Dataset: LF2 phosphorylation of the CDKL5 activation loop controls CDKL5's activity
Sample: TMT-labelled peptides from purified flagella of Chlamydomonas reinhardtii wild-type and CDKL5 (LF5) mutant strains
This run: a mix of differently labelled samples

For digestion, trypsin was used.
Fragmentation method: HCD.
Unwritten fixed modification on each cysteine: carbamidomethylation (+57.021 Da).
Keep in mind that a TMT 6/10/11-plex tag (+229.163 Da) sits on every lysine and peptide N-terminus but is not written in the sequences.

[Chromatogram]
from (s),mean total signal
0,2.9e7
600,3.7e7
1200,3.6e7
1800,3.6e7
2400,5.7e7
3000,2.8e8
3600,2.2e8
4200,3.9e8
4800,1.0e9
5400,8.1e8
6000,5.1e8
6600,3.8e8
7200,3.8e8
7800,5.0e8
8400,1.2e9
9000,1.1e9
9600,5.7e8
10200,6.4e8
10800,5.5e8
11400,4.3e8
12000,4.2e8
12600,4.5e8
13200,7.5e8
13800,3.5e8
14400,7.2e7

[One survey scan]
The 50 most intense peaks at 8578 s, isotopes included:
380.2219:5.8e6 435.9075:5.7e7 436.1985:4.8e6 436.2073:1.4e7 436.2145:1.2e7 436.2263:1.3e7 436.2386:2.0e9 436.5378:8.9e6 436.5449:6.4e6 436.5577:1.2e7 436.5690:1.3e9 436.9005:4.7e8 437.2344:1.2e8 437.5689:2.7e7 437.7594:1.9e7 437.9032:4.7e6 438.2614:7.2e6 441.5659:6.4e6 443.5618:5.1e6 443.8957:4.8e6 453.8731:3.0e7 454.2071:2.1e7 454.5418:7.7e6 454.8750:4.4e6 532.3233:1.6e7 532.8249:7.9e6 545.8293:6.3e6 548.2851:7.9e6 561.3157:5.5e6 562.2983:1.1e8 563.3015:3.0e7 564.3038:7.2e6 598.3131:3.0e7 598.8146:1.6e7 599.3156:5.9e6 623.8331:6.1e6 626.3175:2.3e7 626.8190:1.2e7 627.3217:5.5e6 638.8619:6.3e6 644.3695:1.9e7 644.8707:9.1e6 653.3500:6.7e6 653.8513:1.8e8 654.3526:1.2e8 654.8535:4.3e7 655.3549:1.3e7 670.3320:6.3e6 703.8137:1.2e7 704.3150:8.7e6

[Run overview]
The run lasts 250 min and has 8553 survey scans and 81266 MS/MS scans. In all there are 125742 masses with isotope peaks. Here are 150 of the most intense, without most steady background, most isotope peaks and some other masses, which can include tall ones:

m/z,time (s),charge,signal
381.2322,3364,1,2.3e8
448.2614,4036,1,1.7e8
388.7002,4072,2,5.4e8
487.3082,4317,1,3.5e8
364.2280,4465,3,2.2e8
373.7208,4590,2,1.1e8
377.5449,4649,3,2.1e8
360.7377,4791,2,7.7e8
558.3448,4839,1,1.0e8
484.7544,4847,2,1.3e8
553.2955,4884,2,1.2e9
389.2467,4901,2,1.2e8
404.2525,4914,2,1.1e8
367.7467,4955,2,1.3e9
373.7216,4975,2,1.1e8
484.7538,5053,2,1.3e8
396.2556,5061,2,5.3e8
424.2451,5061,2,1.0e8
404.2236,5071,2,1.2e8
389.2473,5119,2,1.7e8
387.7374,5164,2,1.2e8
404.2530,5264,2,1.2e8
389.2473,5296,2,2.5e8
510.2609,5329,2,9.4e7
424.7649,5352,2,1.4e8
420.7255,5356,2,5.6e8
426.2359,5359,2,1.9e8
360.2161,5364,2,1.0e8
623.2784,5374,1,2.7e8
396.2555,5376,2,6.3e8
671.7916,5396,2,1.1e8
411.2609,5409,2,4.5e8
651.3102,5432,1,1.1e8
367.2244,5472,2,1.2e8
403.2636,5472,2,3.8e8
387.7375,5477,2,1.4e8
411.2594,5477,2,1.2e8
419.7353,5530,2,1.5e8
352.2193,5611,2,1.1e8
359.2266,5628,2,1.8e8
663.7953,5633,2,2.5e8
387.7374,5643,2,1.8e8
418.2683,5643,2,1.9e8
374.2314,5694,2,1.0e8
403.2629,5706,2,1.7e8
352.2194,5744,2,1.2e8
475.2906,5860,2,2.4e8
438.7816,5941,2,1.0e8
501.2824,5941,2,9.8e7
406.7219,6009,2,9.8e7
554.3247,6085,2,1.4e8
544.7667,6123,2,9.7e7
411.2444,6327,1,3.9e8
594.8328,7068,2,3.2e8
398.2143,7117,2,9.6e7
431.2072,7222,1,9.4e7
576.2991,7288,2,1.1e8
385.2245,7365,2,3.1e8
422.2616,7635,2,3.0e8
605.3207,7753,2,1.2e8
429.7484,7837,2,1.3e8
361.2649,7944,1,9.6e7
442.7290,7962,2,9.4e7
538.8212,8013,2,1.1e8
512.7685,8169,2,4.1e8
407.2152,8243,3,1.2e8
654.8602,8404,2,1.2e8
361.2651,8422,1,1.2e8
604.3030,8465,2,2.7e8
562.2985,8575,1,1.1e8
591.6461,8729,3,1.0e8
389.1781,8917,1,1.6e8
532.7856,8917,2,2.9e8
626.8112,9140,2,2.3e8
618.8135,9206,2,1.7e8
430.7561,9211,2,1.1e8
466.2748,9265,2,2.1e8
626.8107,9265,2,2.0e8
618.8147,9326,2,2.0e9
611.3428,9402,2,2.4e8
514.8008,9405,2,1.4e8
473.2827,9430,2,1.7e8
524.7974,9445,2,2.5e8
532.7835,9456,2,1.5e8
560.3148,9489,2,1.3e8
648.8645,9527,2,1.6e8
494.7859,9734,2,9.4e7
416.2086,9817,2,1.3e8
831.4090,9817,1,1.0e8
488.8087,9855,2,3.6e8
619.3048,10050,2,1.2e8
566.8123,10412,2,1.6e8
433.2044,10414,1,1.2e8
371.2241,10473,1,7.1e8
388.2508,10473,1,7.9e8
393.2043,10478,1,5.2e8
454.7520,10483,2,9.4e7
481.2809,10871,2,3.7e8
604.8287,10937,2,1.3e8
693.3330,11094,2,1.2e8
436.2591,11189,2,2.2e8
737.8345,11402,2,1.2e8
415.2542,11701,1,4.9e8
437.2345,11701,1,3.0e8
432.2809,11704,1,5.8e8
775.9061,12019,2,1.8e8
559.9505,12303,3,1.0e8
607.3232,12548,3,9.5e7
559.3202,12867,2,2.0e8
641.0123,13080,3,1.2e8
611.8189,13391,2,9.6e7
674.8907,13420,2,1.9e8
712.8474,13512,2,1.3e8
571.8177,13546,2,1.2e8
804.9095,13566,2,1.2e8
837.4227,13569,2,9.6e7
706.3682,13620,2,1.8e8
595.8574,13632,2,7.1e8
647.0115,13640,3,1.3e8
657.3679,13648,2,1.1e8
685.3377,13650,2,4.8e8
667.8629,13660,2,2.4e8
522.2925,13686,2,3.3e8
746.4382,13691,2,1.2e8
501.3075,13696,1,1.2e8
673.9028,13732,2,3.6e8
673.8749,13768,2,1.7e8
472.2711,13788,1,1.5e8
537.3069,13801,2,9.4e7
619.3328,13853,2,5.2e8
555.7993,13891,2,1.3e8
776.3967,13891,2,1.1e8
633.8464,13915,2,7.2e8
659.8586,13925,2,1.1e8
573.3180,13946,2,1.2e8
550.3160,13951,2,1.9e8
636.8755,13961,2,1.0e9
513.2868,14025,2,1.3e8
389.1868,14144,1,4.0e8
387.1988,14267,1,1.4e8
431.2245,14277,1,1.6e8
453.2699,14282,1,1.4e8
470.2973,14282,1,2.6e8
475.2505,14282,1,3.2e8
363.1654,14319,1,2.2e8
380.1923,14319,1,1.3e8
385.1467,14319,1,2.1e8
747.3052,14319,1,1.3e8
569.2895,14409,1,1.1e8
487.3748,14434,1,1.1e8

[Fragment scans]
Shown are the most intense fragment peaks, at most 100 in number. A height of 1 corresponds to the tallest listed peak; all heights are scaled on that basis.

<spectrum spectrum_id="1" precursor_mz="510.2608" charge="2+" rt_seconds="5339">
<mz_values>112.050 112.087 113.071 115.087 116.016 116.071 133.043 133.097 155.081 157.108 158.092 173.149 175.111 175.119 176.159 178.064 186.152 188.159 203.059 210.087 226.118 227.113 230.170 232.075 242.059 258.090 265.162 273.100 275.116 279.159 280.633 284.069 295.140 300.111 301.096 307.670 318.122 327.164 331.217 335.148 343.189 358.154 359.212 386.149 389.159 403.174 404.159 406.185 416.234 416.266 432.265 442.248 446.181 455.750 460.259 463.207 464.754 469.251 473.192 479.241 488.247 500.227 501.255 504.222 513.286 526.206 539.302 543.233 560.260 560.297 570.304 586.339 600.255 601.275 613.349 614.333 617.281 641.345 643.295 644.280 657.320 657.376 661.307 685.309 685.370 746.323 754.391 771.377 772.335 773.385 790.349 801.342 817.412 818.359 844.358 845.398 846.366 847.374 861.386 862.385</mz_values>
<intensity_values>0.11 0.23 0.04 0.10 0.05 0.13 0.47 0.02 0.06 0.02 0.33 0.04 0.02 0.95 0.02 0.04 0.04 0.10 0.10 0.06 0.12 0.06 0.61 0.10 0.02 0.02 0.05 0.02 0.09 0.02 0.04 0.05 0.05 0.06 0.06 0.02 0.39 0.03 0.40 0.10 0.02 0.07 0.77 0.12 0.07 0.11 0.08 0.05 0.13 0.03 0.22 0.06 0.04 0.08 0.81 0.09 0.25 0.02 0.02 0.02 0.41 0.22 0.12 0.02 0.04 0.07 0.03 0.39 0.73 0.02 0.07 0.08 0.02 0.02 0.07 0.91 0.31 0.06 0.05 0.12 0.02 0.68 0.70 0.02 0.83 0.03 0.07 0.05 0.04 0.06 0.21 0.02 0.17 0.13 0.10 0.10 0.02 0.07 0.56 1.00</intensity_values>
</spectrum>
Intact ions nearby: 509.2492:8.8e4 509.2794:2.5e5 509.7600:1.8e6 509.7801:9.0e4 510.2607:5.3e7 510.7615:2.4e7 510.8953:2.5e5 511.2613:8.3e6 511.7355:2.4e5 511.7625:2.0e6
Fragment matches: 175.119 (y1); 335.148 (y2); 406.185 (y3); 463.207 (y4); 560.260 (y5); 280.633 (y5^2); 661.307 (y6); 359.212 (b1); 460.259 (b2); 614.333 (b4); 685.370 (b5); 845.398 (b6); 157.108 (y1-H2O); 158.092 (y1-NH3); 318.122 (y2-NH3); 389.159 (y3-NH3); 446.181 (y4-NH3); 543.233 (y5-NH3); 643.295 (y6-H2O); 644.280 (y6-NH3); 442.248 (b2-H2O); 539.302 (b3-H2O); 331.217 (a1); 432.265 (a2); 586.339 (a4); 657.376 (a5); 501.255 (precursor-H2O^2); 155.081 (internal PG); 226.118 (internal PGA); 232.075 (internal AC); 327.164 (internal TPGA); 386.149 (internal PGAC); 112.087 (Imm-R-NH3); 133.043 (Imm-C(cam)); 230.170 (tag ion)
Peptide: ETPGACR
Conf.: confident
Also possible: none

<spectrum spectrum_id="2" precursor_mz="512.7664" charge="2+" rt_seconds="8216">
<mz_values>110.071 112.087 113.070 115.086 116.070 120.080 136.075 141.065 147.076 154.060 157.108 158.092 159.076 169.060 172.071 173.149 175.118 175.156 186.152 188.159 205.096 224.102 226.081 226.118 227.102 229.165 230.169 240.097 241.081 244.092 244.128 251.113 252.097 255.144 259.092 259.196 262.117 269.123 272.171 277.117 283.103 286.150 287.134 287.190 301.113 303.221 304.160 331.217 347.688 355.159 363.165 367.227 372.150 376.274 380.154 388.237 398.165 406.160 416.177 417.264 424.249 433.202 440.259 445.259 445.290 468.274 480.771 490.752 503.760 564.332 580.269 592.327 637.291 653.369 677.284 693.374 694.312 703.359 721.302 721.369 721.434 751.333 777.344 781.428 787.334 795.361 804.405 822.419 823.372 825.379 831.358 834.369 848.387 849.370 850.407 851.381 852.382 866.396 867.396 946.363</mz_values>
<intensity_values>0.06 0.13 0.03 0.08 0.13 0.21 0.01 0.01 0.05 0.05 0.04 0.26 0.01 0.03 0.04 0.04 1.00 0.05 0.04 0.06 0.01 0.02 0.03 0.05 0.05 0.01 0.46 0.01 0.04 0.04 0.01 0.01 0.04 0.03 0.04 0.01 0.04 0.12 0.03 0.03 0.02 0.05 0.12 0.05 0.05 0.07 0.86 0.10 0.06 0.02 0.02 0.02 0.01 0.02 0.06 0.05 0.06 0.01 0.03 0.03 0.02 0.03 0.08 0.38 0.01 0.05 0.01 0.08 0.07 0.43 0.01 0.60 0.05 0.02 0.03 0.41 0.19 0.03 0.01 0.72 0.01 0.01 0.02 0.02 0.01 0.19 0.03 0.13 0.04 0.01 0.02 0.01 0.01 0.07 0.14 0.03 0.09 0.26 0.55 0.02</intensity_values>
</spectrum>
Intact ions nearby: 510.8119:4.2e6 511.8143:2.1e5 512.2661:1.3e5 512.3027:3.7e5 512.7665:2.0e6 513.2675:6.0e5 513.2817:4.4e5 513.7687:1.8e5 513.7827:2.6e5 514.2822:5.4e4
Fragment matches: 175.118 (y1); 304.160 (y2); 433.202 (y3); 580.269 (y4); 637.291 (y5); 694.312 (y6); 331.217 (b1); 388.237 (b2); 445.259 (b3); 592.327 (b4); 721.369 (b5); 850.407 (b6); 157.108 (y1-H2O); 158.092 (y1-NH3); 286.150 (y2-H2O); 287.134 (y2-NH3); 416.177 (y3-NH3); 677.284 (y6-NH3); 703.359 (b5-H2O); 303.221 (a1); 417.264 (a3); 564.332 (a4); 693.374 (a5); 822.419 (a6); 503.760 (precursor-H2O^2); 205.096 (internal GF); 241.081 (internal EE-H2O); 259.092 (internal EE); 262.117 (internal GGF); 277.117 (internal FE); 406.160 (internal FEE); 112.087 (Imm-R-NH3); 120.080 (Imm-F); 230.169 (tag ion)
Peptide: TGGFEER
Conf.: confident
Also possible: none

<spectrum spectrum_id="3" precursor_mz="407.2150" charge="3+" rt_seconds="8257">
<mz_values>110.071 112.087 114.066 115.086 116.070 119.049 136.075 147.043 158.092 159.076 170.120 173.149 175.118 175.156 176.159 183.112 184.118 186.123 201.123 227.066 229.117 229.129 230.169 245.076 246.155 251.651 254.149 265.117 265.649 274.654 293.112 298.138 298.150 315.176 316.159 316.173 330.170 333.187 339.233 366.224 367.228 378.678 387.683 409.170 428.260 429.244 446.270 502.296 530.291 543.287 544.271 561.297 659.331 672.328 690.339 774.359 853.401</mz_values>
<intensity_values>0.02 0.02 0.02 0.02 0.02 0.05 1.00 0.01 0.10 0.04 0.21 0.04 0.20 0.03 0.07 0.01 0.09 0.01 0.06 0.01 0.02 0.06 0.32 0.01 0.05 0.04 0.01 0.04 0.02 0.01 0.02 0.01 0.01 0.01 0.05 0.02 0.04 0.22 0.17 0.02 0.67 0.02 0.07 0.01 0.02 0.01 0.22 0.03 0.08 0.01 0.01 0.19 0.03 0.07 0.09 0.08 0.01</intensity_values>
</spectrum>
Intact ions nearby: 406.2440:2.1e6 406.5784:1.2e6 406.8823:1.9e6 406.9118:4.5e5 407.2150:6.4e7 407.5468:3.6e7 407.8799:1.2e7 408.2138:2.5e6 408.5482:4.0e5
Fragment matches: 175.118 (y1); 246.155 (y2); 333.187 (y3); 446.270 (y4); 561.297 (y5); 690.339 (y6); 853.401 (y7); 367.228 (b1); 184.118 (b1^2); 530.291 (b2); 265.649 (b2^2); 659.331 (b3); 330.170 (b3^2); 774.359 (b4); 387.683 (b4^2); 158.092 (y1-NH3); 229.129 (y2-NH3); 315.176 (y3-H2O); 316.159 (y3-NH3); 428.260 (y4-H2O); 429.244 (y4-NH3); 543.287 (y5-H2O); 544.271 (y5-NH3); 672.328 (y6-H2O); 378.678 (b4-H2O^2); 339.233 (a1); 502.296 (a2); 159.076 (internal SA); 183.112 (internal LS-H2O); 201.123 (internal LS); 227.066 (internal ED-H2O); 229.117 (internal DL); 245.076 (internal ED); 265.117 (internal YE-CO); 293.112 (internal YE); 110.071 (Imm-H); 112.087 (Imm-R-NH3); 136.075 (Imm-Y); 230.169 (tag ion)
Peptide: HYEDLSAR
Conf.: confident
Also possible: none

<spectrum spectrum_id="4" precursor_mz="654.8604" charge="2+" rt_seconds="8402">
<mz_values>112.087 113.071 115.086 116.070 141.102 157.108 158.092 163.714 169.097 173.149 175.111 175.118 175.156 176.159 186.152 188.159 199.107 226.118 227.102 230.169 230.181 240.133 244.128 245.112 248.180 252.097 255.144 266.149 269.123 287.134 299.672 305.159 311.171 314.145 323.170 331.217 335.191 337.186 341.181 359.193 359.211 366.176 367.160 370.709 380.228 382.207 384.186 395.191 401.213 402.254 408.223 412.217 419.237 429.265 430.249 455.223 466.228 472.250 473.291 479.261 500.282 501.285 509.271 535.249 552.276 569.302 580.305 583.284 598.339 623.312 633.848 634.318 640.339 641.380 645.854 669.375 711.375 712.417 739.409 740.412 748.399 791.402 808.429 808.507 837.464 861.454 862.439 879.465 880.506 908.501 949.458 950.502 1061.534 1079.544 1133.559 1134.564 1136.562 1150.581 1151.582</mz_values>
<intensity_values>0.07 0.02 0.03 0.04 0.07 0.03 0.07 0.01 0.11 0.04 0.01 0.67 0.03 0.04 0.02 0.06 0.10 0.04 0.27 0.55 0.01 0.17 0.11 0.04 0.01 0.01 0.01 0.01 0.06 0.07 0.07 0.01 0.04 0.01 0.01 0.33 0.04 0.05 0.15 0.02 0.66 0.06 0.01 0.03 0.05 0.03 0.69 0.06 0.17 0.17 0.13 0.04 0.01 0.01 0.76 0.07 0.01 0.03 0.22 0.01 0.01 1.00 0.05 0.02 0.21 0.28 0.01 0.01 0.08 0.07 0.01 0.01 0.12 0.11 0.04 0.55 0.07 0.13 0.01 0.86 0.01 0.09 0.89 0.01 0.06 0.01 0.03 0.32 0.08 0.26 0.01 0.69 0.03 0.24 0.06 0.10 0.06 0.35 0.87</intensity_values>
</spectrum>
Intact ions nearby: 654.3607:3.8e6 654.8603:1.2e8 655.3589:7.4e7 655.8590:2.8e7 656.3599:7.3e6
Fragment matches: 175.118 (y1); 401.213 (y3); 472.250 (y4); 569.302 (y5); 640.339 (y6); 711.375 (y7); 808.429 (y8); 879.465 (y9); 950.502 (y10); 359.211 (b1); 430.249 (b2); 501.285 (b3); 598.339 (b4); 669.375 (b5); 740.412 (b6); 837.464 (b7); 908.501 (b8); 157.108 (y1-H2O); 158.092 (y1-NH3); 287.134 (y2-NH3); 384.186 (y3-NH3); 455.223 (y4-NH3); 552.276 (y5-NH3); 623.312 (y6-NH3); 791.402 (y8-NH3); 861.454 (y9-H2O); 862.439 (y9-NH3); 331.217 (a1); 402.254 (a2); 473.291 (a3); 641.380 (a5); 712.417 (a6); 880.506 (a8); 645.854 (precursor-H2O^2); 141.102 (internal AP-CO); 169.097 (internal AP); 199.107 (internal PE-CO); 227.102 (internal PE); 240.133 (internal AAP); 266.149 (internal PAP); 311.171 (internal AAPA); 337.186 (internal PAAP); 395.191 (internal PAPE); 408.223 (internal PAAPA); 112.087 (Imm-R-NH3); 230.169 (tag ion)
Peptide: EAAPAAPAPER
Conf.: confident
Also possible: none

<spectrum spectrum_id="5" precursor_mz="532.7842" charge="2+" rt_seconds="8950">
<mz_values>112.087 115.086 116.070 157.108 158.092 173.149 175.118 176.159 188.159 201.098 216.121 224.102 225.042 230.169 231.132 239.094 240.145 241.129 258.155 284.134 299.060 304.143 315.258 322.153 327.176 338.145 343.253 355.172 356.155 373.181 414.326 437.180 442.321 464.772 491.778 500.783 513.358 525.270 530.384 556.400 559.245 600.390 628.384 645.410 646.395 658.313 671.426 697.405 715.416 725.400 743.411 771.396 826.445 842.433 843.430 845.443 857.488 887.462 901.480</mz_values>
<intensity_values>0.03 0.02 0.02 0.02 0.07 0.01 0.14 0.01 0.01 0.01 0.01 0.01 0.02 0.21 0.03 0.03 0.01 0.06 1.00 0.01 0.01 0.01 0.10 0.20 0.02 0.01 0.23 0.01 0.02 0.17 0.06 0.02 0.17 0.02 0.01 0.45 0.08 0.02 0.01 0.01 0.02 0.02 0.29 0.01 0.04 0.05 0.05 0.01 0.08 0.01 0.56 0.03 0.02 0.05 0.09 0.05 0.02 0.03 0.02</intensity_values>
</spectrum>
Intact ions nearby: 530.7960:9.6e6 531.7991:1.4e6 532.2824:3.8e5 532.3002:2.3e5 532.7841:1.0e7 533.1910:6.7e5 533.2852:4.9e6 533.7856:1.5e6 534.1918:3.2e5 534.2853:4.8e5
Fragment matches: 175.118 (y1); 322.153 (y2); 437.180 (y3); 343.253 (b1); 442.321 (b2); 513.358 (b3); 628.384 (b4); 743.411 (b5); 157.108 (y1-H2O); 158.092 (y1-NH3); 258.155 (y2-CH4SO); 304.143 (y2-H2O); 373.181 (y3-CH4SO); 559.245 (y5-CH4SO); 658.313 (y6-CH4SO); 725.400 (b5-H2O); 826.445 (b6-CH4SO); 315.258 (a1); 414.326 (a2); 600.390 (a4); 715.416 (a5); 500.783 (precursor-CH4SO^2); 112.087 (Imm-R-NH3); 230.169 (tag ion)
Peptide: LVADDM[+15.9949]R
Conf.: confident
Also possible: none

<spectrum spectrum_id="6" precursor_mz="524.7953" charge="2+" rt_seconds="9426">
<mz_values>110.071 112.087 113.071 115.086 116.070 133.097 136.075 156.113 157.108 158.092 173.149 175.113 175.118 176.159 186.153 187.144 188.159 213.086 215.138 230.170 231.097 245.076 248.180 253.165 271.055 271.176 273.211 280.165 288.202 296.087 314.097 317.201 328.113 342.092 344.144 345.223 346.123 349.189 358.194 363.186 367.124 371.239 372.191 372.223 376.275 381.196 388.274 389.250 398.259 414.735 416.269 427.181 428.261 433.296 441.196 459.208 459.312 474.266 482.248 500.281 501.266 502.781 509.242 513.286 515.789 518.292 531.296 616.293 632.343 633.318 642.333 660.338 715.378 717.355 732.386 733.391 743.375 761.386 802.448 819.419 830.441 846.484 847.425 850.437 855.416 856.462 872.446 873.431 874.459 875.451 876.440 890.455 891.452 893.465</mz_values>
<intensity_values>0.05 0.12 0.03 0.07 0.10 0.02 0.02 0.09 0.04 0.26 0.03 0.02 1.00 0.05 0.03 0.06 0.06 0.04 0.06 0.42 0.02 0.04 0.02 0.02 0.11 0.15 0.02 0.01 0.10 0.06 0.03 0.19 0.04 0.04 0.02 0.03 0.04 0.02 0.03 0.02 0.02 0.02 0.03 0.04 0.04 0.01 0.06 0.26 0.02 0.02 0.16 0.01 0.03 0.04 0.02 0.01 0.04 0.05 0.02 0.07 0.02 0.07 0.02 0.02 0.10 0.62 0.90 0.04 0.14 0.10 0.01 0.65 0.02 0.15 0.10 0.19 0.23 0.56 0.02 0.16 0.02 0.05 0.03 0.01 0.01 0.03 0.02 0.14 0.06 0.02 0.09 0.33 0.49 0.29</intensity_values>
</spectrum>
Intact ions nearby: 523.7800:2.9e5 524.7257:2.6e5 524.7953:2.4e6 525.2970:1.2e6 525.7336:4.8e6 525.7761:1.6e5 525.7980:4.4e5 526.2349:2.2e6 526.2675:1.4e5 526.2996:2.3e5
Fragment matches: 175.118 (y1); 288.202 (y2); 389.250 (y3); 518.292 (y4); 633.318 (y5); 732.386 (y6); 317.201 (b1); 416.269 (b2); 531.296 (b3); 660.338 (b4); 761.386 (b5); 157.108 (y1-H2O); 158.092 (y1-NH3); 271.176 (y2-NH3); 371.239 (y3-H2O); 372.223 (y3-NH3); 500.281 (y4-H2O); 501.266 (y4-NH3); 616.293 (y5-NH3); 398.259 (b2-H2O); 513.286 (b3-H2O); 642.333 (b4-H2O); 743.375 (b5-H2O); 856.462 (b6-H2O); 388.274 (a2); 632.343 (a4); 733.391 (a5); 515.789 (precursor-H2O^2); 187.144 (internal TL-CO); 213.086 (internal ET-H2O); 215.138 (internal TL); 231.097 (internal ET); 245.076 (internal DE); 328.113 (internal DET-H2O); 344.144 (internal VDE); 346.123 (internal DET); 459.208 (internal DETL); 112.087 (Imm-R-NH3); 230.170 (tag ion)
Peptide: SVDETLR
Conf.: confident
Also possible: none

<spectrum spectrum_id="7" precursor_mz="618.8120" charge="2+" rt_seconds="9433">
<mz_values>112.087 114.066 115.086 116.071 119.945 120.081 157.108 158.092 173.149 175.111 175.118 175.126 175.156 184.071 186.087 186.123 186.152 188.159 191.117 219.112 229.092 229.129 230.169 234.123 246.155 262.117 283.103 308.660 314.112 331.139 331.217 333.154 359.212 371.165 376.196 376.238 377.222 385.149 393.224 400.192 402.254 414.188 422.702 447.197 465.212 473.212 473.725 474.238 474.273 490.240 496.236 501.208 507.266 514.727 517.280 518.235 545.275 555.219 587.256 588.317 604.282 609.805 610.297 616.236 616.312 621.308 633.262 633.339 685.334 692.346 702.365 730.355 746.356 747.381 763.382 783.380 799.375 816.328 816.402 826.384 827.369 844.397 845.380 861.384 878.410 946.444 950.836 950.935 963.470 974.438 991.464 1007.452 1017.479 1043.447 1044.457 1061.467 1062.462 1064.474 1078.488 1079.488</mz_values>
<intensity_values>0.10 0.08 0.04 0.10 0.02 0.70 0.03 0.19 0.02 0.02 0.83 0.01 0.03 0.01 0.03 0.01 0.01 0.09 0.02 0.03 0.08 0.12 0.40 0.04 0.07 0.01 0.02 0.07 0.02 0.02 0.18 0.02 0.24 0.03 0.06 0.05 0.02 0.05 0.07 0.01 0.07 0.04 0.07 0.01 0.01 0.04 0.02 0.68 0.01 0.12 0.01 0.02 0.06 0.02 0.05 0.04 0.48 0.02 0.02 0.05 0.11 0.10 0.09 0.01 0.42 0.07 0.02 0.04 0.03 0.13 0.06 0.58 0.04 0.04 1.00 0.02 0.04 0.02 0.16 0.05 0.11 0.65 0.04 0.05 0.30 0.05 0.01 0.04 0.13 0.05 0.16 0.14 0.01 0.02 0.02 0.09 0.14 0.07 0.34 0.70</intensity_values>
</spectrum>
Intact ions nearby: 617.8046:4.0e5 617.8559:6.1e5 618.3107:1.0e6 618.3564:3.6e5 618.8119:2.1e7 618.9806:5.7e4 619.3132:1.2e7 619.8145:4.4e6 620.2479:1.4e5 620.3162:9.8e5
Fragment matches: 175.118 (y1); 246.155 (y2); 393.224 (y3); 507.266 (y4); 621.308 (y5); 692.346 (y6); 763.382 (y7); 878.410 (y8); 359.212 (b1); 474.238 (b2); 545.275 (b3); 616.312 (b4); 730.355 (b5); 844.397 (b6); 991.464 (b7); 157.108 (y1-H2O); 158.092 (y1-NH3); 229.129 (y2-NH3); 376.196 (y3-NH3); 490.240 (y4-NH3); 604.282 (y5-NH3); 746.356 (y7-NH3); 861.384 (y8-NH3); 826.384 (b6-H2O); 827.369 (b6-NH3); 974.438 (b7-NH3); 331.217 (a1); 517.280 (a3); 588.317 (a4); 702.365 (a5); 816.402 (a6); 963.470 (a7); 609.805 (precursor-H2O^2); 610.297 (precursor-NH3^2); 186.087 (internal AN); 191.117 (internal FA-CO); 219.112 (internal FA); 229.092 (internal NN); 234.123 (internal NF-CO); 262.117 (internal NF); 333.154 (internal NFA); 371.165 (internal AANN); 447.197 (internal ANNF); 112.087 (Imm-R-NH3); 120.081 (Imm-F); 230.169 (tag ion)
Peptide: EDAANNFAR
Conf.: confident
Also possible: none

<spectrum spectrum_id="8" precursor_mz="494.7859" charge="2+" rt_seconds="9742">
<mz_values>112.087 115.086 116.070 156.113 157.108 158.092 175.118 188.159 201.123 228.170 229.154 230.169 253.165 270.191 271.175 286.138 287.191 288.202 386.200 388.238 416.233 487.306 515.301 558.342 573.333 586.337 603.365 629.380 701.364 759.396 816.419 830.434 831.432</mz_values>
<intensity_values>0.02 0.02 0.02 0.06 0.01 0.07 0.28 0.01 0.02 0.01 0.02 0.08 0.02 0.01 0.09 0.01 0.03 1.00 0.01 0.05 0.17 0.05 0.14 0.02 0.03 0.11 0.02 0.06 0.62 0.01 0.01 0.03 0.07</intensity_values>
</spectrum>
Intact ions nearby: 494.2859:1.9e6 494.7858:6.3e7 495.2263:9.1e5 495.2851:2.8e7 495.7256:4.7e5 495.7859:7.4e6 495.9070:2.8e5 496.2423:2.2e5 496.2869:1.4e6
Fragment matches: 175.118 (y1); 288.202 (y2); 573.333 (y5); 287.191 (b1); 416.233 (b2); 515.301 (b3); 586.337 (b4); 701.364 (b5); 157.108 (y1-H2O); 158.092 (y1-NH3); 270.191 (y2-H2O); 271.175 (y2-NH3); 386.200 (y3-NH3); 388.238 (a2); 487.306 (a3); 558.342 (a4); 286.138 (internal VAD); 112.087 (Imm-R-NH3); 230.169 (tag ion)
Peptide: GEVADLR
Conf.: confident
Also possible: none

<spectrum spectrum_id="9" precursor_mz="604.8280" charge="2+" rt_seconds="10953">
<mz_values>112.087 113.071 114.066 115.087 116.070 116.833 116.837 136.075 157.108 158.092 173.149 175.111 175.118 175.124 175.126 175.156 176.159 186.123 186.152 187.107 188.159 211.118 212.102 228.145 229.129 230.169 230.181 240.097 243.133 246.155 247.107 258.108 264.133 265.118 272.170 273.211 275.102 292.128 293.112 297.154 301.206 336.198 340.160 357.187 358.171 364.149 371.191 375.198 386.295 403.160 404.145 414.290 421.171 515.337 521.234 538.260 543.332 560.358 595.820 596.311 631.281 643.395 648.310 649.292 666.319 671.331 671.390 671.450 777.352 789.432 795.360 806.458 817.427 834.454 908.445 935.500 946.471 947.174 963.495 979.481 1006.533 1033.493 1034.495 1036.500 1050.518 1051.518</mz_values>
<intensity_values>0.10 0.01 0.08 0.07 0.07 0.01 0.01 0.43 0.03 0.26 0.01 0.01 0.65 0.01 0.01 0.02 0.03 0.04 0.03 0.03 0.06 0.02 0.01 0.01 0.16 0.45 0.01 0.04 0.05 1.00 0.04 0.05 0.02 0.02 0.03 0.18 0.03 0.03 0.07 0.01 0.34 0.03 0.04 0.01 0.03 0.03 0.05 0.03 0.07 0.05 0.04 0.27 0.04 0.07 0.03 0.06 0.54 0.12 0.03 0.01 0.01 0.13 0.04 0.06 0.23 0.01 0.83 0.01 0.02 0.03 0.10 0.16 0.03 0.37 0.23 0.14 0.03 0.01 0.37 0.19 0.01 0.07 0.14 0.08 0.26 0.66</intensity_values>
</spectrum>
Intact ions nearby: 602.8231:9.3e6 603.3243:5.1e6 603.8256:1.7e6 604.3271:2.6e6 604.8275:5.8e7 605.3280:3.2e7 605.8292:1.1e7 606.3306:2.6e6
Fragment matches: 175.118 (y1); 246.155 (y2); 375.198 (y3); 538.260 (y4); 666.319 (y5); 795.360 (y6); 908.445 (y7); 301.206 (b1); 414.290 (b2); 543.332 (b3); 671.390 (b4); 834.454 (b5); 963.495 (b6); 157.108 (y1-H2O); 158.092 (y1-NH3); 228.145 (y2-H2O); 229.129 (y2-NH3); 357.187 (y3-H2O); 358.171 (y3-NH3); 521.234 (y4-NH3); 648.310 (y5-H2O); 649.292 (y5-NH3); 777.352 (y6-H2O); 817.427 (b5-NH3); 946.471 (b6-NH3); 273.211 (a1); 386.295 (a2); 515.337 (a3); 643.395 (a4); 806.458 (a5); 935.500 (a6); 595.820 (precursor-H2O^2); 596.311 (precursor-NH3^2); 240.097 (internal EQ-H2O); 243.133 (internal LE); 258.108 (internal EQ); 264.133 (internal QY-CO); 265.118 (internal YE-CO); 275.102 (internal YE-H2O); 292.128 (internal QY); 293.112 (internal YE); 364.149 (internal YEA); 371.191 (internal LEQ); 403.160 (internal EQY-H2O); 421.171 (internal EQY); 112.087 (Imm-R-NH3); 136.075 (Imm-Y); 230.169 (tag ion)
Peptide: ALEQYEAR
Conf.: confident
Also possible: none

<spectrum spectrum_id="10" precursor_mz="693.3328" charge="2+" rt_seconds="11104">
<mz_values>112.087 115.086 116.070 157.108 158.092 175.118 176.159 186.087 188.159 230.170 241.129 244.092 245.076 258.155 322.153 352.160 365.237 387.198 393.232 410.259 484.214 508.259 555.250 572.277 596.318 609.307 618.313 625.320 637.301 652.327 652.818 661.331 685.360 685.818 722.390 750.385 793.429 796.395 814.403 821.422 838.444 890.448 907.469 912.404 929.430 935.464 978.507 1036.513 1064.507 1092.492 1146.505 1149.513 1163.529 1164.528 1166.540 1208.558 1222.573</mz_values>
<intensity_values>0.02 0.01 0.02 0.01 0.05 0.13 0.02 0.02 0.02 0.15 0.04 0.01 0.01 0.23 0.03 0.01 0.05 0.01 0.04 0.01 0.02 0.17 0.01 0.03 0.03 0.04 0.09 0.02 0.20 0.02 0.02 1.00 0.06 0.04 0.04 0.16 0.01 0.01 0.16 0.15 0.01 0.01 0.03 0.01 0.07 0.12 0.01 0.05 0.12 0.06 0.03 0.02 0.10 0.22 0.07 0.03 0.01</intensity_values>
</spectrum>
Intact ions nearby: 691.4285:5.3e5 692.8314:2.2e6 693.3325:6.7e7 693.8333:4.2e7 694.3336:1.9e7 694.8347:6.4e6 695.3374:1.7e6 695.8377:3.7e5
Fragment matches: 175.118 (y1); 322.153 (y2); 393.232 (b1); 508.259 (b2); 637.301 (b3); 750.385 (b4); 821.422 (b5); 935.464 (b6); 1064.507 (b7); 157.108 (y1-H2O); 158.092 (y1-NH3); 258.155 (y2-CH4SO); 387.198 (y3-CH4SO); 572.277 (y5-CH4SO); 685.360 (y6-CH4SO); 814.403 (y7-CH4SO); 929.430 (y8-CH4SO); 365.237 (a1); 609.307 (a3); 722.390 (a4); 793.429 (a5); 907.469 (a6); 1036.513 (a7); 661.331 (precursor-CH4SO^2); 112.087 (Imm-R-NH3); 230.170 (tag ion)
Peptide: YDEIANEM[+15.9949]R
Conf.: confident
Also possible: none

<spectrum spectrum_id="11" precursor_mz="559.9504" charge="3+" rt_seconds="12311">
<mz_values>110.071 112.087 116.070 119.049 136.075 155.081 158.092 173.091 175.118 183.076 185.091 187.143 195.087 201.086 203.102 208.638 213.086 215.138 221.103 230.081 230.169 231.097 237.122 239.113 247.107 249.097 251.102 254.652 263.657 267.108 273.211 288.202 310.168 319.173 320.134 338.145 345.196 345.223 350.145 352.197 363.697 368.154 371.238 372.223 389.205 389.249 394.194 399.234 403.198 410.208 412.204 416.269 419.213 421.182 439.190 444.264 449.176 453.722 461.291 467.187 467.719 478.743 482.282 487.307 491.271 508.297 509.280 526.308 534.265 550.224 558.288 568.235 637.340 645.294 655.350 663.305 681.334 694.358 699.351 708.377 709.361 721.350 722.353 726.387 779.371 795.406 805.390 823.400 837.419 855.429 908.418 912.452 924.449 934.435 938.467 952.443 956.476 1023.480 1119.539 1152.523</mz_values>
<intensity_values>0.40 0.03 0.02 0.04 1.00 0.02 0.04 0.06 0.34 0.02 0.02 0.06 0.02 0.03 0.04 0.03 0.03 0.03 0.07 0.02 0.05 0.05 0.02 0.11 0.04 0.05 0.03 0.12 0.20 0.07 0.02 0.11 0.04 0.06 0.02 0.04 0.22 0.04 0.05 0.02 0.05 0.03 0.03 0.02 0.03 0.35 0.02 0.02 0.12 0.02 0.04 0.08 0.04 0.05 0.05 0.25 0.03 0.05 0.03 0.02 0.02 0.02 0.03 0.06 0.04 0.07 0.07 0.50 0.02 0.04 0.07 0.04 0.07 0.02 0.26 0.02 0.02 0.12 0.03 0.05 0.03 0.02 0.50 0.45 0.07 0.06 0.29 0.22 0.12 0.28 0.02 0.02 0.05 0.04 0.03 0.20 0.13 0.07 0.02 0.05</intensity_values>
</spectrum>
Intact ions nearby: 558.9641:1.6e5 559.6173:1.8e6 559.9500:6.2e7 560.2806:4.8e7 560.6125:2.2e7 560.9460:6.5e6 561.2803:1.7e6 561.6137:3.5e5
Fragment matches: 175.118 (y1); 288.202 (y2); 389.249 (y3); 526.308 (y4); 263.657 (y4^2); 655.350 (y5); 726.387 (y6); 363.697 (y6^2); 855.429 (y7); 956.476 (y8); 478.743 (y8^2); 1119.539 (y9); 345.196 (b1); 444.264 (b2); 722.353 (b4); 823.400 (b5); 952.443 (b6); 1023.480 (b7); 1152.523 (b8); 645.294 (b9^2); 158.092 (y1-NH3); 371.238 (y3-H2O); 372.223 (y3-NH3); 508.297 (y4-H2O); 509.280 (y4-NH3); 254.652 (y4-H2O^2); 637.340 (y5-H2O); 319.173 (y5-H2O^2); 708.377 (y6-H2O); 709.361 (y6-NH3); 837.419 (y7-H2O); 419.213 (y7-H2O^2); 938.467 (y8-H2O); 805.390 (b5-H2O); 934.435 (b6-H2O); 416.269 (a2); 694.358 (a4); 795.406 (a5); 924.449 (a6); 173.091 (internal EA-CO); 183.076 (internal EA-H2O); 187.143 (internal TI-CO); 201.086 (internal EA); 203.102 (internal TE-CO); 213.086 (internal TE-H2O); 215.138 (internal TI); 221.103 (internal HT-H2O); 231.097 (internal TE); 239.113 (internal HT); 249.097 (internal EH-H2O); 267.108 (internal EH); 320.134 (internal AEH-H2O); 338.145 (internal AEH); 350.145 (internal EHT-H2O); 352.197 (internal HTI); 368.154 (internal EHT); 439.190 (internal AEHT); 467.187 (internal EAEH); 110.071 (Imm-H); 112.087 (Imm-R-NH3); 136.075 (Imm-Y); 230.169 (tag ion)
Peptide: DVDYTEAEHTIR
Conf.: confident
Also possible: none

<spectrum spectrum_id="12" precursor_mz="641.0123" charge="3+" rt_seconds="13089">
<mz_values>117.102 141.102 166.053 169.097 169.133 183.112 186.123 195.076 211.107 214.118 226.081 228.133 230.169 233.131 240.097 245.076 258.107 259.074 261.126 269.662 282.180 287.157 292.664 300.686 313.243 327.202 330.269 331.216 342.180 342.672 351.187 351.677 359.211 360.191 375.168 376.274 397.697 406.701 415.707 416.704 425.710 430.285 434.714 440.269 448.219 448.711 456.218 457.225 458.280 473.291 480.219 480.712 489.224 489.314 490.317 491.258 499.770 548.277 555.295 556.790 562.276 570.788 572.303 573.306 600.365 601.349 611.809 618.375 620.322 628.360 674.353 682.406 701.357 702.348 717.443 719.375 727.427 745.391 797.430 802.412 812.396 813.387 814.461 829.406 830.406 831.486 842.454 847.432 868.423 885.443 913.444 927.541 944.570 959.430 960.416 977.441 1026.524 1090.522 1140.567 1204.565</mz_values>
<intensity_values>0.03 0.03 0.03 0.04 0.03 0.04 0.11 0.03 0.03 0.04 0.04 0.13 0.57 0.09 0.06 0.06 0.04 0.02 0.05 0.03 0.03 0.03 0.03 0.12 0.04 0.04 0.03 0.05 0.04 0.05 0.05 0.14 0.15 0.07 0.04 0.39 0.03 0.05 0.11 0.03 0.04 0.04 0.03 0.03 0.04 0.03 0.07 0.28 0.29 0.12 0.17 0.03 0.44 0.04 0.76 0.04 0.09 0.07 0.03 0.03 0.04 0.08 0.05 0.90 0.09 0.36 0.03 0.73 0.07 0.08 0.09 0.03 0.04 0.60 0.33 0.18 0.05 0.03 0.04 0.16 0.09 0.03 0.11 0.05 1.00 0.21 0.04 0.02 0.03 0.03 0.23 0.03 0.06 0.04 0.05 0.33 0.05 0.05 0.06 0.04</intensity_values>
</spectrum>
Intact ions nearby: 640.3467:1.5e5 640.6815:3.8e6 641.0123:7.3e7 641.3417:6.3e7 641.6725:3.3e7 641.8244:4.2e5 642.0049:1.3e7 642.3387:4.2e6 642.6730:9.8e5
Fragment matches: 376.274 (y1); 490.317 (y2); 618.375 (y3); 717.443 (y4); 831.486 (y5); 944.570 (y6); 359.211 (b1); 458.280 (b2); 573.306 (b3); 702.348 (b4); 830.406 (b5); 977.441 (b6); 1090.522 (b7); 1204.565 (b8); 473.291 (y2-NH3); 600.365 (y3-H2O); 601.349 (y3-NH3); 814.461 (y5-NH3); 927.541 (y6-NH3); 440.269 (b2-H2O); 555.295 (b3-H2O); 812.396 (b5-H2O); 813.387 (b5-NH3); 913.444 (b6-CH4SO); 959.430 (b6-H2O); 960.416 (b6-NH3); 1026.524 (b7-CH4SO); 1140.567 (b8-CH4SO); 331.216 (a1); 430.285 (a2); 674.353 (a4); 802.412 (a5); 186.123 (internal NV-CO); 214.118 (internal NV); 228.133 (internal LN); 233.131 (internal M[+15.9949]L-CO); 240.097 (internal EQ-H2O); 245.076 (internal DE); 258.107 (internal EQ); 261.126 (internal M[+15.9949]L); 327.202 (internal LNV); 375.168 (internal M[+15.9949]LN); 456.218 (internal NVQN); 230.169 (tag ion)
Peptide: EVDEQM[+15.9949]LNVQNK
Conf.: fairly confident
Also possible: none

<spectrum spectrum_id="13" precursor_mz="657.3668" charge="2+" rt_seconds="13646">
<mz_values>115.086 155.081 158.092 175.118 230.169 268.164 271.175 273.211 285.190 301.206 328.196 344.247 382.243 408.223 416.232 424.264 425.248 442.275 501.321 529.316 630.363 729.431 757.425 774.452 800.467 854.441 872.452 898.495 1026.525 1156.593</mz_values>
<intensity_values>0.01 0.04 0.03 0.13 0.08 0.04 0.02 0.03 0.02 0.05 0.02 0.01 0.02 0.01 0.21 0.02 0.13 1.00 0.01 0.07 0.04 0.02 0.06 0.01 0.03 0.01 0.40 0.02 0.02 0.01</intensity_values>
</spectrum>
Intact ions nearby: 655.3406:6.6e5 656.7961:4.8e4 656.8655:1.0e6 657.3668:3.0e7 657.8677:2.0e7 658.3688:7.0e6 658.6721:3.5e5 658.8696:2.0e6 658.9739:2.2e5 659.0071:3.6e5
Fragment matches: 175.118 (y1); 442.275 (y4); 898.495 (y8); 301.206 (b1); 416.232 (b2); 529.316 (b3); 757.425 (b5); 872.452 (b6); 1026.525 (b8); 158.092 (y1-NH3); 271.175 (y2-NH3); 328.196 (y3-NH3); 424.264 (y4-H2O); 425.248 (y4-NH3); 854.441 (b6-H2O); 273.211 (a1); 501.321 (a3); 729.431 (a5); 155.081 (internal PG); 268.164 (internal PGL); 230.169 (tag ion)
Peptide: ADLEVDPGLR
Conf.: confident
Also possible: none

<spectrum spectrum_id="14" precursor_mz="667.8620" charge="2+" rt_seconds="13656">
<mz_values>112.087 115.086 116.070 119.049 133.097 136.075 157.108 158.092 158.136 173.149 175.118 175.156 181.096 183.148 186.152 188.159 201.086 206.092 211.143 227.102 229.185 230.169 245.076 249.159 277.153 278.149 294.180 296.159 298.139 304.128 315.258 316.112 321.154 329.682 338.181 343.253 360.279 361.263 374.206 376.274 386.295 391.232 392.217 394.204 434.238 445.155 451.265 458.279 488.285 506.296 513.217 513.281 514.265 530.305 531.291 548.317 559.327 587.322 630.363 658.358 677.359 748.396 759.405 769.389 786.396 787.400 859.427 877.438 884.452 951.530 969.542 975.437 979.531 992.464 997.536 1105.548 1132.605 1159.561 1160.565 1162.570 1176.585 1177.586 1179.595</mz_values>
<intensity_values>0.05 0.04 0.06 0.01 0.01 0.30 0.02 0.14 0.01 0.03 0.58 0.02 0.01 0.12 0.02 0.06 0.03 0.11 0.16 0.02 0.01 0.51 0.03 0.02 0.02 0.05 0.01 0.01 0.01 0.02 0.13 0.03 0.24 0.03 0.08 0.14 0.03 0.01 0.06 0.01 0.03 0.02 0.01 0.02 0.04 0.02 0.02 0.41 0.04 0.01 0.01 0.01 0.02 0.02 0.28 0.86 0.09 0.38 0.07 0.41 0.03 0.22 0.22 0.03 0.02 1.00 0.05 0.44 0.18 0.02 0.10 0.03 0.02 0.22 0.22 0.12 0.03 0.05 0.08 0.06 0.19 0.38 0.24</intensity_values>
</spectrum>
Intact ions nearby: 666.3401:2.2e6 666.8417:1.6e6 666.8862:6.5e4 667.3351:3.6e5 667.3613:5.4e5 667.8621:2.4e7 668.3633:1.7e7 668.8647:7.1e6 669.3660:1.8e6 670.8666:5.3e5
Fragment matches: 175.118 (y1); 338.181 (y2); 451.265 (y3); 548.317 (y4); 677.359 (y5); 748.396 (y6); 877.438 (y7); 992.464 (y8); 343.253 (b1); 458.279 (b2); 587.322 (b3); 658.358 (b4); 787.400 (b5); 884.452 (b6); 997.536 (b7); 157.108 (y1-H2O); 158.092 (y1-NH3); 321.154 (y2-NH3); 434.238 (y3-NH3); 530.305 (y4-H2O); 531.291 (y4-NH3); 859.427 (y7-H2O); 975.437 (y8-NH3); 769.389 (b5-H2O); 979.531 (b7-H2O); 315.258 (a1); 559.327 (a3); 630.363 (a4); 759.405 (a5); 969.542 (a7); 183.148 (internal PL-CO); 201.086 (internal EA); 211.143 (internal PL); 227.102 (internal EP); 245.076 (internal DE); 249.159 (internal LY-CO); 277.153 (internal LY); 298.139 (internal AEP); 316.112 (internal DEA); 374.206 (internal PLY); 445.155 (internal DEAE); 112.087 (Imm-R-NH3); 136.075 (Imm-Y); 230.169 (tag ion)
Peptide: LDEAEPLYR
Conf.: confident
Also possible: none

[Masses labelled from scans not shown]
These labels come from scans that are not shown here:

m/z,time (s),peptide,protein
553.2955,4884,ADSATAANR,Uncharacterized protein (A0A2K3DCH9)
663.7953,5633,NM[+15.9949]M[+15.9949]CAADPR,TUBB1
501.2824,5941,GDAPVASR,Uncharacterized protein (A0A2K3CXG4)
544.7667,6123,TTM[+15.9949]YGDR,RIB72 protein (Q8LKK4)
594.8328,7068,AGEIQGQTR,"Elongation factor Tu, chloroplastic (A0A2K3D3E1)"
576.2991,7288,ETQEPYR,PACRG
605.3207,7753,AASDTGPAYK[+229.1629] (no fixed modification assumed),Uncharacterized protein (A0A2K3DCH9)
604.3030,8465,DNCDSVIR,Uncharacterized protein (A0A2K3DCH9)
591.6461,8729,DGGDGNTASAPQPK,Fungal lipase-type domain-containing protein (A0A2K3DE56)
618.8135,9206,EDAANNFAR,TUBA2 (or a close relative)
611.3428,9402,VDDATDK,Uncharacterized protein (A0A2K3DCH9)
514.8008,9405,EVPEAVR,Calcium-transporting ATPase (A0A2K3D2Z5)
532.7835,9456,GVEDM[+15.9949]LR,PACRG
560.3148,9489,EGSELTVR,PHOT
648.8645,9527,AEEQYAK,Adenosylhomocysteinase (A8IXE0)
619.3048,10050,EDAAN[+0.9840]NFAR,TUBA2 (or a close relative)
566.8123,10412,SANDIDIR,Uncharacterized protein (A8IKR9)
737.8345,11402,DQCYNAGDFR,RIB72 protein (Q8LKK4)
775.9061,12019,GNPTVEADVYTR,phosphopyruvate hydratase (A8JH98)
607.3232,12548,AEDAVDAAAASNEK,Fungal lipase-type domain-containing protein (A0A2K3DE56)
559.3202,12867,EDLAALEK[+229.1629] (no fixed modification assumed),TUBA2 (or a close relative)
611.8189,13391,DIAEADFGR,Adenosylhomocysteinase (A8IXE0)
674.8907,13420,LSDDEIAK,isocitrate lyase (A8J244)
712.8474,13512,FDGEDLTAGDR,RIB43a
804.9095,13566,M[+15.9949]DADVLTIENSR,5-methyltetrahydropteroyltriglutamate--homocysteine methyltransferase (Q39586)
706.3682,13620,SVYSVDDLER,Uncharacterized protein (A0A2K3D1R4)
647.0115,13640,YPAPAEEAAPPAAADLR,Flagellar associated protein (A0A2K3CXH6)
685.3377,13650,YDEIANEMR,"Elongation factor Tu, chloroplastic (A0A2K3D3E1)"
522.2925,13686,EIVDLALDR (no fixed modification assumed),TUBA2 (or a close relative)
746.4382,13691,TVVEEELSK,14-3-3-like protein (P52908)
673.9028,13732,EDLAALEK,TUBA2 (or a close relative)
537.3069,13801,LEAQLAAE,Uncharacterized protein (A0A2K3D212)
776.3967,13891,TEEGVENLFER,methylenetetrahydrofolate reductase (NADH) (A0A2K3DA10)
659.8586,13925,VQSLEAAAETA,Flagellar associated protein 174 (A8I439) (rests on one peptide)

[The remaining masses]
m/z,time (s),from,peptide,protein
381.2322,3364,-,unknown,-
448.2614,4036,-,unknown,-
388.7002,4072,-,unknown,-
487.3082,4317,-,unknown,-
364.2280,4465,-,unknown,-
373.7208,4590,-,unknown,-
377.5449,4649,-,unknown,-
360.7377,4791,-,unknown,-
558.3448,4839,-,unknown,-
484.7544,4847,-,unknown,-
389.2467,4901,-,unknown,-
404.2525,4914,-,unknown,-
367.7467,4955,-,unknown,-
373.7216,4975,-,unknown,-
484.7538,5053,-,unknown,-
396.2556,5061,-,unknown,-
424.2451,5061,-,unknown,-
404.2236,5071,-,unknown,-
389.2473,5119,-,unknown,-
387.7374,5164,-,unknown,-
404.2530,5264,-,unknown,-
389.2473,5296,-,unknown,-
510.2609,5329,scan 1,ETPGACR,Uncharacterized protein (A8IZF3)
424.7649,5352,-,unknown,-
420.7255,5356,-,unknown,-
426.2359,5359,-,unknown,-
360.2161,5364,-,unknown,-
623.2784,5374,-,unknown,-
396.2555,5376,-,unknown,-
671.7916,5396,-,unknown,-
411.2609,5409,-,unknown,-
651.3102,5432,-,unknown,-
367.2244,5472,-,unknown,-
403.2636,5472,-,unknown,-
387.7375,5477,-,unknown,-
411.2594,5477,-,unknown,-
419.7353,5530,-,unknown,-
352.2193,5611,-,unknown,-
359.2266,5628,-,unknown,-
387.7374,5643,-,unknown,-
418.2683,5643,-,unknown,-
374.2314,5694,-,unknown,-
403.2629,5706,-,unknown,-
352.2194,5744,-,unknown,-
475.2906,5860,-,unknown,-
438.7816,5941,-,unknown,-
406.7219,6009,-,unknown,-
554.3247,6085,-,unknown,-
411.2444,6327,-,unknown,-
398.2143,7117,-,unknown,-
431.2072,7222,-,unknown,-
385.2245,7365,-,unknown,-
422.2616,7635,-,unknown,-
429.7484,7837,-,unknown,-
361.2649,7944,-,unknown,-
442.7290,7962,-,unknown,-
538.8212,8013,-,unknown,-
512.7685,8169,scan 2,TGGFEER,PACRG
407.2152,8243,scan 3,HYEDLSAR,Nucleoside diphosphate kinase (A8J9H8)
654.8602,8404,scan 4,EAAPAAPAPER,RSP4
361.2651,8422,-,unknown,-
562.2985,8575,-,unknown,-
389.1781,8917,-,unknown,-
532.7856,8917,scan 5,LVADDM[+15.9949]R,Fungal lipase-type domain-containing protein (A0A2K3DE56)
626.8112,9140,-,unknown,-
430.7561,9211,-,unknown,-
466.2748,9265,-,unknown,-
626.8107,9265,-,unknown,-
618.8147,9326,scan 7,EDAANNFAR,TUBA2 (or a close relative)
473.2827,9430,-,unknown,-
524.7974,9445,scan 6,SVDETLR,Peroxiredoxin (A8I2V3)
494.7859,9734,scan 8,GEVADLR,Uncharacterized protein (A8HPD5)
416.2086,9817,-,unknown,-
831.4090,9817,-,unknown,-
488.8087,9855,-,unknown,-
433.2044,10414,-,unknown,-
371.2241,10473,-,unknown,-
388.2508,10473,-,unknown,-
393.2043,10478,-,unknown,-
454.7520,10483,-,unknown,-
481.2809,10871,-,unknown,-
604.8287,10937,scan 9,ALEQYEAR,CFAP45
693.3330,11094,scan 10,YDEIANEM[+15.9949]R,"Elongation factor Tu, chloroplastic (A0A2K3D3E1)"
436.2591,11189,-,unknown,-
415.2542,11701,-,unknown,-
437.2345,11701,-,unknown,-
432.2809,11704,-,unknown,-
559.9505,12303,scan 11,DVDYTEAEHTIR,ODA6
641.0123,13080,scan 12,EVDEQM[+15.9949]LNVQNK,TUBB1
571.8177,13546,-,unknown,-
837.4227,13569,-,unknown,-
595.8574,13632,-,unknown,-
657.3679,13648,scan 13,ADLEVDPGLR,CFAP44
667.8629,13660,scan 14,LDEAEPLYR,Uncharacterized protein (A0A2K3D212)
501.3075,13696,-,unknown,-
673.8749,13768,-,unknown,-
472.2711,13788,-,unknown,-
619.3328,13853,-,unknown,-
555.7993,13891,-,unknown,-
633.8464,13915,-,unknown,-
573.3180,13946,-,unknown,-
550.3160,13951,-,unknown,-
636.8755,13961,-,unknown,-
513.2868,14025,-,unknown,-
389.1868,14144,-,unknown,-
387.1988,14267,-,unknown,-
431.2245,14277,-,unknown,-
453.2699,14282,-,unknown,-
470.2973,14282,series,"likely an ethoxylated polymer, one of a series 44.026 Da apart in neutral mass",-
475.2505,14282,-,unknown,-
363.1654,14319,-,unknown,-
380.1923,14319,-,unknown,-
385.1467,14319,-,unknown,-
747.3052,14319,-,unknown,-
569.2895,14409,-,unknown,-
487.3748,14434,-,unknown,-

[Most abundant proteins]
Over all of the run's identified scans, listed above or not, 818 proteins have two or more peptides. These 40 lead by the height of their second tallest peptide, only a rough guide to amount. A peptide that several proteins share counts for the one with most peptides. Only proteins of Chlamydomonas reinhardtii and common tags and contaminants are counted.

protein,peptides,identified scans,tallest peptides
"Tubulin alpha-2 chain (TUBA2, P09205) (or a close relative)",14,69,2.0e9 3.6e8 3.3e8
"Elongation factor Tu, chloroplastic (CHLRE_12g498600v5, A0A2K3D3E1)",8,52,4.8e8 3.2e8 7.5e7
"Uncharacterized protein (CHLRE_09g392867v5, A0A2K3DCH9)",30,75,1.2e9 2.7e8 2.4e8
"Tubulin beta-1/beta-2 chain (TUBB1, P04690)",20,142,2.0e9 2.5e8 1.2e8
"Parkin-co-regulated gene product (PACRG, B1B601)",8,34,4.1e8 1.5e8 1.1e8
"Fungal lipase-type domain-containing protein (CHLRE_09g390615v5, A0A2K3DE56)",22,126,2.9e8 1.0e8 9.5e7
"RIB72 protein (CHLRE_02g091700v5, Q8LKK4)",12,41,1.2e8 9.7e7 4.9e7
"Adenosylhomocysteinase (CHLRE_03g204250v5, A8IXE0)",4,16,1.6e8 9.6e7 9.7e6
"Flagellar associated protein (CHLRE_14g614850v5, A0A2K3CXH6)",22,48,1.3e8 9.4e7 1.3e7
"Uncharacterized protein (CHLRE_12g495250v5, A0A2K3D212)",8,14,2.4e8 9.4e7 7.5e7
"Phototropin (PHOT, Q8LPD9)",13,27,1.3e8 9.2e7 3.8e7
"Flagellar radial spoke protein 2 (RSP2, Q6UBQ3)",9,36,9.1e7 9.1e7 5.7e7
"Uncharacterized protein (CHLRE_12g484900v5, A0A2K3D1R4)",8,15,1.8e8 8.9e7 4.4e6
"Flagellar radial spoke protein 4 (RSP4, Q01656)",3,18,1.2e8 8.7e7 2.3e7
"Uncharacterized protein (CHLRE_01g012800v5, A8HPD5)",5,12,9.4e7 8.5e7 8.2e7
"phosphopyruvate hydratase (CHLRE_12g513200v5, A8JH98)",8,64,1.8e8 8.1e7 4.6e7
"EF-hand domain-containing protein (CHLRE_10g466650v5, A8I1S7)",7,33,8.1e7 7.6e7 8.2e6
"Dynein alpha chain, flagellar outer arm (ODA11, Q39610)",34,81,7.7e7 7.4e7 6.8e7
"Uncharacterized protein (CHLRE_12g511050v5, A8IKR9)",6,22,1.6e8 7.4e7 9.3e6
"Cilia- and flagella-associated protein 45 (CFAP45, A8I9E8)",20,63,1.3e8 7.2e7 4.5e7
14-3-3-like protein (P52908),6,28,1.2e8 7.2e7 6.4e7
Actin (P53498),5,20,7.2e7 7.0e7 2.2e7
"Uncharacterized protein (CHLRE_09g392282v5, A0A2K3DE97)",34,54,7.1e7 6.9e7 2.7e7
"Calcium-transporting ATPase (CHLRE_12g505350v5, A0A2K3D2Z5)",12,34,1.4e8 6.8e7 4.5e7
"isocitrate lyase (CHLRE_06g282800v5, A8J244)",6,54,1.9e8 6.7e7 5.7e7
"Tektin (CHLREDRAFT_24358, A8J8F6)",16,68,8.4e7 6.0e7 5.4e7
"AAA+ ATPase domain-containing protein (CHLRE_17g747247v5, A0A2K3CS49)",14,34,6.0e7 5.8e7 4.3e7
"Dynein gamma chain, flagellar outer arm (ODA2, Q39575)",44,90,6.6e7 5.7e7 4.4e7
"Flagellar associated protein (CHLRE_03g171900v5, A0A2K3DX53)",12,37,5.6e7 5.4e7 1.2e7
"Flagellar WD repeat-containing protein Pf20 (PF20, P93107)",6,10,7.7e7 4.7e7 2.7e7
"Trichohyalin-plectin-homology domain-containing protein (CHLRE_02g078550v5, A0A2K3E0E3)",23,48,4.9e7 4.5e7 2.1e7
"Pyruvate kinase (CHLRE_05g234700v5, A0A2K3DST4)",18,43,4.5e7 4.4e7 4.1e7
"Dynein-1-alpha heavy chain, flagellar inner arm I1 complex (DHC1, Q9SMH3)",36,73,7.4e7 4.3e7 4.3e7
"Flagellar protofilament ribbon protein (RIB43a, Q9M6B0)",15,36,1.3e8 4.3e7 3.9e7
"Dynein-1-beta heavy chain, flagellar inner arm I1 complex (DHC10, Q9MBF8)",23,53,7.0e7 4.0e7 3.1e7
"Elongation factor Tu, chloroplastic (CHLRE_12g516200v5, A8JHX9)",9,27,6.3e7 4.0e7 1.6e7
"Uncharacterized protein (CHLRE_17g703850v5, A8IPZ5)",19,47,6.0e7 3.8e7 2.6e7
"Dynein regulatory complex subunit 4 (DRC4, Q7XJ96)",13,33,5.3e7 3.7e7 3.1e7
"Dynein beta chain, flagellar outer arm (ODA4, Q39565)",38,94,5.3e7 3.6e7 3.6e7
"Cilia- and flagella-associated protein 53 (CFAP53, A8IRJ7)",19,51,6.4e7 3.6e7 2.9e7